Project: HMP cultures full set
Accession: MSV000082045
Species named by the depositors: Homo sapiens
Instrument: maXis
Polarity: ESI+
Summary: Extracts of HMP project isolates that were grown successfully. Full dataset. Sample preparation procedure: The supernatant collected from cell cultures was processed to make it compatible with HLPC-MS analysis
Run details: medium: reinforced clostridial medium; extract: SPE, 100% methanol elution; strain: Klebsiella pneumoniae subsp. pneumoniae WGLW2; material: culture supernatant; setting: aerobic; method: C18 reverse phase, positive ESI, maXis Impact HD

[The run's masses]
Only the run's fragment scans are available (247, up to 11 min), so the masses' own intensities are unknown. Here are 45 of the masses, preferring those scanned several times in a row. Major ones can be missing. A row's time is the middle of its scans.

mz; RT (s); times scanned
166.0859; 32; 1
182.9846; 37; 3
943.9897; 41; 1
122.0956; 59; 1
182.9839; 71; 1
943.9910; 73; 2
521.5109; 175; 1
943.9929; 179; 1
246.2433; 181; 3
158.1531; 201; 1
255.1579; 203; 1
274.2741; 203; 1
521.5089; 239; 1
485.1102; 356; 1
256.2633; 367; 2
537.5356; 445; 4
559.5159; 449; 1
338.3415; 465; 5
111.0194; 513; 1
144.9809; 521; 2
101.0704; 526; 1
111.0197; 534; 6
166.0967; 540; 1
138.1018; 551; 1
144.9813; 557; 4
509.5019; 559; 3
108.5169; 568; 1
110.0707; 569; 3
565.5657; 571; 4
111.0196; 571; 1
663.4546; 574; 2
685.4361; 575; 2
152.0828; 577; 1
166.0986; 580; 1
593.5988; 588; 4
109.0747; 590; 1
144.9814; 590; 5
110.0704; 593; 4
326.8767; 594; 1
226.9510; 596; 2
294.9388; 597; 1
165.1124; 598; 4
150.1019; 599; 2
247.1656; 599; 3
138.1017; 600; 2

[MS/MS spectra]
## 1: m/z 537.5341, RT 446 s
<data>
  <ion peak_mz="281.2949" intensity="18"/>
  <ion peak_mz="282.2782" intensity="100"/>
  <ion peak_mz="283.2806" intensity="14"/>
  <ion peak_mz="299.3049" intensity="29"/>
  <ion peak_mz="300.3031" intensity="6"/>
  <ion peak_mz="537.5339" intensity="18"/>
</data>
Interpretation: [M+H]+ of C34H68N2O2; a weak lead is N-[2-(hexadecanoylamino)ethyl]hexadecanamide, CCCCCCCCCCCCCCCC(=O)NCCNC(=O)CCCCCCCCCCCCCCC or something close to it. Confidence 0.67. Class: Fatty Acyls.
Assigned peaks: m/z 281.2949 C18H37N2+ | m/z 282.2782 C18H36NO+ | m/z 299.3049 C18H39N2O+ | m/z 537.5339 precursor

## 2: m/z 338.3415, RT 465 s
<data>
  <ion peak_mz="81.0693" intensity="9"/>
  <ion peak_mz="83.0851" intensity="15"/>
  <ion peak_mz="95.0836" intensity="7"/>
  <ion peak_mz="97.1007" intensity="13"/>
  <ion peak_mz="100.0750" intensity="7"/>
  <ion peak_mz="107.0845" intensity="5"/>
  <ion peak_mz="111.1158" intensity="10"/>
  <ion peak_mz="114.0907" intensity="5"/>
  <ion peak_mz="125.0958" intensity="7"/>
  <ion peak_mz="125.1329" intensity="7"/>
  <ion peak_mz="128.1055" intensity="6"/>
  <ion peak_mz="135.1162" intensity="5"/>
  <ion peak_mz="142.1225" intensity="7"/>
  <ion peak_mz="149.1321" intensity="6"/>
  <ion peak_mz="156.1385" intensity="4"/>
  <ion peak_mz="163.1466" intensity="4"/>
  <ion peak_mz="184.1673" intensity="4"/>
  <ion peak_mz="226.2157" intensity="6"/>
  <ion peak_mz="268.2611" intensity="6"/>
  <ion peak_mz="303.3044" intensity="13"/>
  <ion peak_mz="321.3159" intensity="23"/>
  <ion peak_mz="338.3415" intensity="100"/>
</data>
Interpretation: Ion C22H44NO+, likely [M+H]+ of C22H43NO; structure open. Confidence 0.97. Class: Fatty Acyls.
Assigned peaks: m/z 81.0693 C6H9+ | m/z 83.0851 C6H11+ | m/z 97.1007 C7H13+ | m/z 100.0750 C5H10NO+ | m/z 107.0845 C8H11+ | m/z 111.1158 C8H15+ | m/z 114.0907 C6H12NO+ | m/z 125.0958 C8H13O+ | m/z 125.1329 C9H17+ | m/z 128.1055 C7H14NO+ | m/z 135.1162 C10H15+ | m/z 142.1225 C8H16NO+ | m/z 149.1321 C11H17+ | m/z 156.1385 C9H18NO+ | m/z 163.1466 C12H19+ | m/z 226.2157 C14H28NO+ | m/z 268.2611 C17H34NO+ (C5H10 lost) | m/z 303.3044 C22H39+ (H2O + NH3 lost) | m/z 321.3159 C22H41O+ (NH3 lost) | m/z 338.3415 precursor

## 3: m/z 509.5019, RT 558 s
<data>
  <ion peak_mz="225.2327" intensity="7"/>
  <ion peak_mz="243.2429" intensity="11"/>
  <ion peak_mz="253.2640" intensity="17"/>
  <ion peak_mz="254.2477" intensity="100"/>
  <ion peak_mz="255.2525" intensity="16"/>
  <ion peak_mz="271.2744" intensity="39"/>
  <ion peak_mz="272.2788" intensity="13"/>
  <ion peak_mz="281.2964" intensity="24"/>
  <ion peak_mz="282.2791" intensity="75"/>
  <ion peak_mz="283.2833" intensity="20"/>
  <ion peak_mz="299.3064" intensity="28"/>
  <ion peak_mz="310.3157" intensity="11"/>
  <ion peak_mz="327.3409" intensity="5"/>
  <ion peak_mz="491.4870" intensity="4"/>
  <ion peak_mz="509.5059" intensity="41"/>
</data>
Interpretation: Ion C32H65N2O2+, likely [M+H]+ of C32H64N2O2; structure open. Confidence 0.93. Class: Fatty Acyls.
Candidates for C32H64N2O2 [M+H]+, with the chance of each: N-[2-(tetradecanoylamino)ethyl]hexadecanamide, CCCCCCCCCCCCCCCC(=O)NCCNC(=O)CCCCCCCCCCCCC, p=50% | other, p=50%
Assigned peaks: m/z 225.2327 C14H29N2+ | m/z 243.2429 C14H31N2O+ | m/z 253.2640 C16H33N2+ | m/z 254.2477 C16H32NO+ | m/z 271.2744 C16H35N2O+ | m/z 281.2964 C18H37N2+ | m/z 282.2791 C18H36NO+ | m/z 299.3064 C18H39N2O+ | m/z 509.5059 precursor

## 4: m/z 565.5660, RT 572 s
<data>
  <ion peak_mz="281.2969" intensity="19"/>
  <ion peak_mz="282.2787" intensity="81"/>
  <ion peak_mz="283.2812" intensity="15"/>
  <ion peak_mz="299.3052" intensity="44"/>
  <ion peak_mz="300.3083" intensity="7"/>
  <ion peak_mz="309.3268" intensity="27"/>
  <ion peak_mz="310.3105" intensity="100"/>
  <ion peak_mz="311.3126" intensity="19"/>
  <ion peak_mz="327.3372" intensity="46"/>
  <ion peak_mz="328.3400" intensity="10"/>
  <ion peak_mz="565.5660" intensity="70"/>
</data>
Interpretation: [M+H]+ of C36H72N2O2; probably N-[2-(hexadecanoylamino)ethyl]octadecanamide, CCCCCCCCCCCCCCCCCC(=O)NCCNC(=O)CCCCCCCCCCCCCCC or a near isomer. Confidence 0.73. Class: Fatty Acyls.
Assigned peaks: m/z 282.2787 C18H36NO+ | m/z 299.3052 C18H39N2O+ | m/z 309.3268 C20H41N2+ | m/z 310.3105 C20H40NO+ | m/z 327.3372 C20H43N2O+ | m/z 565.5660 precursor

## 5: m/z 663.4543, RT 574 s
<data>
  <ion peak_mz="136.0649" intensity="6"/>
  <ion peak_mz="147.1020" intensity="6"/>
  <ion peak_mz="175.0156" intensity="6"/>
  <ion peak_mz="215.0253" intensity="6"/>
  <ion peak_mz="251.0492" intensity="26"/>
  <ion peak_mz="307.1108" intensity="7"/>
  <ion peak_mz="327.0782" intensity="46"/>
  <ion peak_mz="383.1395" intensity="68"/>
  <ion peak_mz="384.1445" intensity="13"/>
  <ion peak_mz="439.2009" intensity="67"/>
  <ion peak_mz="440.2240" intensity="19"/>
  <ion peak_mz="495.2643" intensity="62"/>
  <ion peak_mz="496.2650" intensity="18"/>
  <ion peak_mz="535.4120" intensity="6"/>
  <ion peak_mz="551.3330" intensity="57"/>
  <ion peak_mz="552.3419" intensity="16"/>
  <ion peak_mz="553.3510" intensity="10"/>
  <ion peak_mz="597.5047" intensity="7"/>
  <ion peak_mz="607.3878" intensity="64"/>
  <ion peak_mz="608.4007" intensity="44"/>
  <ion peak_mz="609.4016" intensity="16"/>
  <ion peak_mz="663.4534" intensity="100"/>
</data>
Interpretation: C42H63O4P, [M+H]+: Tris(2,4-di-tert-butylphenyl)phosphate or an isomer (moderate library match). CC(C)(C)c1ccc(OP(=O)(Oc2ccc(C(C)(C)C)cc2C(C)(C)C)Oc2ccc(C(C)(C)C)cc2C(C)(C)C)c(C(C)(C)C)c1. Class: Organic acids and derivatives / Organic phosphoric acids and derivatives.
Assigned peaks: m/z 383.1395 C22H24O4P+ | m/z 439.2009 C26H32O4P+ | m/z 495.2643 C30H40O4P+ | m/z 607.3878 C38H56O4P+ (C4H8 lost) | m/z 608.4007 C38H57O4P+• | m/z 663.4534 precursor

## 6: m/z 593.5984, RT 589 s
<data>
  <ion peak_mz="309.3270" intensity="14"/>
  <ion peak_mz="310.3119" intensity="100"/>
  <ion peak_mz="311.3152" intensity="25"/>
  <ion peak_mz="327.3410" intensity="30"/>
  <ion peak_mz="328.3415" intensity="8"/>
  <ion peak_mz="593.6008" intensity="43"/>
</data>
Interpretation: [M+H]+ of C38H76N2O2; probably CCCCCCCCCCCCCCCCCC(=O)NCCNC(=O)CCCCCCCCCCCCCCCCC or a near isomer. Confidence 0.73. Class: Fatty Acyls.
Assigned peaks: m/z 309.3270 C20H41N2+ | m/z 310.3119 C20H40NO+ | m/z 593.6008 precursor

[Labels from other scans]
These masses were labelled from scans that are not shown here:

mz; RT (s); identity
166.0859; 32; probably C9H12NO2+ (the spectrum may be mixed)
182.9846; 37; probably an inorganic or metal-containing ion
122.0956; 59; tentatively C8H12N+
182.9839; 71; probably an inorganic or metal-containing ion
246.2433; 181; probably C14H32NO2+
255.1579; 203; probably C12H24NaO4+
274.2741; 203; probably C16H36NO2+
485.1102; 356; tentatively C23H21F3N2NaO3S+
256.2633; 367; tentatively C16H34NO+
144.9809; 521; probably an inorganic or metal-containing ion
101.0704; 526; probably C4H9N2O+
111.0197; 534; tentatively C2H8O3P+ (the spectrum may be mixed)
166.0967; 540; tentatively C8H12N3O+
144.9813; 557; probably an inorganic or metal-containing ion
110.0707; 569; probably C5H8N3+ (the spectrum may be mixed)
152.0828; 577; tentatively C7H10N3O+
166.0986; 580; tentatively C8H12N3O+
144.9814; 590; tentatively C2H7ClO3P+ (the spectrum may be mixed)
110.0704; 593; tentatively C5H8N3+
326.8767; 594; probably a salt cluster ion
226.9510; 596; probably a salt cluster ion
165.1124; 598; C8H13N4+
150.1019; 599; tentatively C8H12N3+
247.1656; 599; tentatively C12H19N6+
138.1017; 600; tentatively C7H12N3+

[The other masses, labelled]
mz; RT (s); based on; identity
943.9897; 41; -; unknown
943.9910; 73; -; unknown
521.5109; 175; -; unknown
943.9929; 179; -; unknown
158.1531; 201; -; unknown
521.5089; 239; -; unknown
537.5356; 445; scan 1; tentatively N-[2-(hexadecanoylamino)ethyl]hexadecanamide or an isomer, C34H68N2O2 [M+H]+, usually a lab contaminant
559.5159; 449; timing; probably [M+Na]+ of the molecule that gives 537.5356 (tentatively N-[2-(hexadecanoylamino)ethyl]hexadecanamide or an isomer), usually a lab contaminant
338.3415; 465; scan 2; probably C22H43NO [M+H]+
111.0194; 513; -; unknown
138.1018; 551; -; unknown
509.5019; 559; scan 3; probably C32H64N2O2 [M+H]+
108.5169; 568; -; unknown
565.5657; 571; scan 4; likely N-[2-(hexadecanoylamino)ethyl]octadecanamide or an isomer, C36H72N2O2 [M+H]+, usually a lab contaminant
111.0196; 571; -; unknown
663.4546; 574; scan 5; tentatively Tris(2,4-di-tert-butylphenyl)phosphate or an isomer, C42H63O4P [M+H]+, usually a lab contaminant
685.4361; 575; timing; probably [M+Na]+ of the molecule that gives 663.4546 (tentatively Tris(2,4-di-tert-butylphenyl)phosphate or an isomer), usually a lab contaminant
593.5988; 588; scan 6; likely CCCCCCCCCCCCCCCCCC(=O)NCCNC(=O)CCCCCCCCCCCCCCCCC or an isomer, C38H76N2O2 [M+H]+, usually a lab contaminant
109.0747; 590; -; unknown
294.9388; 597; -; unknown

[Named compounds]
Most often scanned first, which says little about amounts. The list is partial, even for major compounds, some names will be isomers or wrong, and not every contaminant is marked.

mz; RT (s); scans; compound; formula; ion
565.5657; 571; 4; likely N-[2-(hexadecanoylamino)ethyl]octadecanamide or an isomer, usually a lab contaminant; C36H72N2O2; [M+H]+
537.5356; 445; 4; tentatively N-[2-(hexadecanoylamino)ethyl]hexadecanamide or an isomer, usually a lab contaminant; C34H68N2O2; [M+H]+
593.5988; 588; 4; likely CCCCCCCCCCCCCCCCCC(=O)NCCNC(=O)CCCCCCCCCCCCCCCCC or an isomer, usually a lab contaminant; C38H76N2O2; [M+H]+
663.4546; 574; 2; tentatively Tris(2,4-di-tert-butylphenyl)phosphate or an isomer, usually a lab contaminant; C42H63O4P; [M+H]+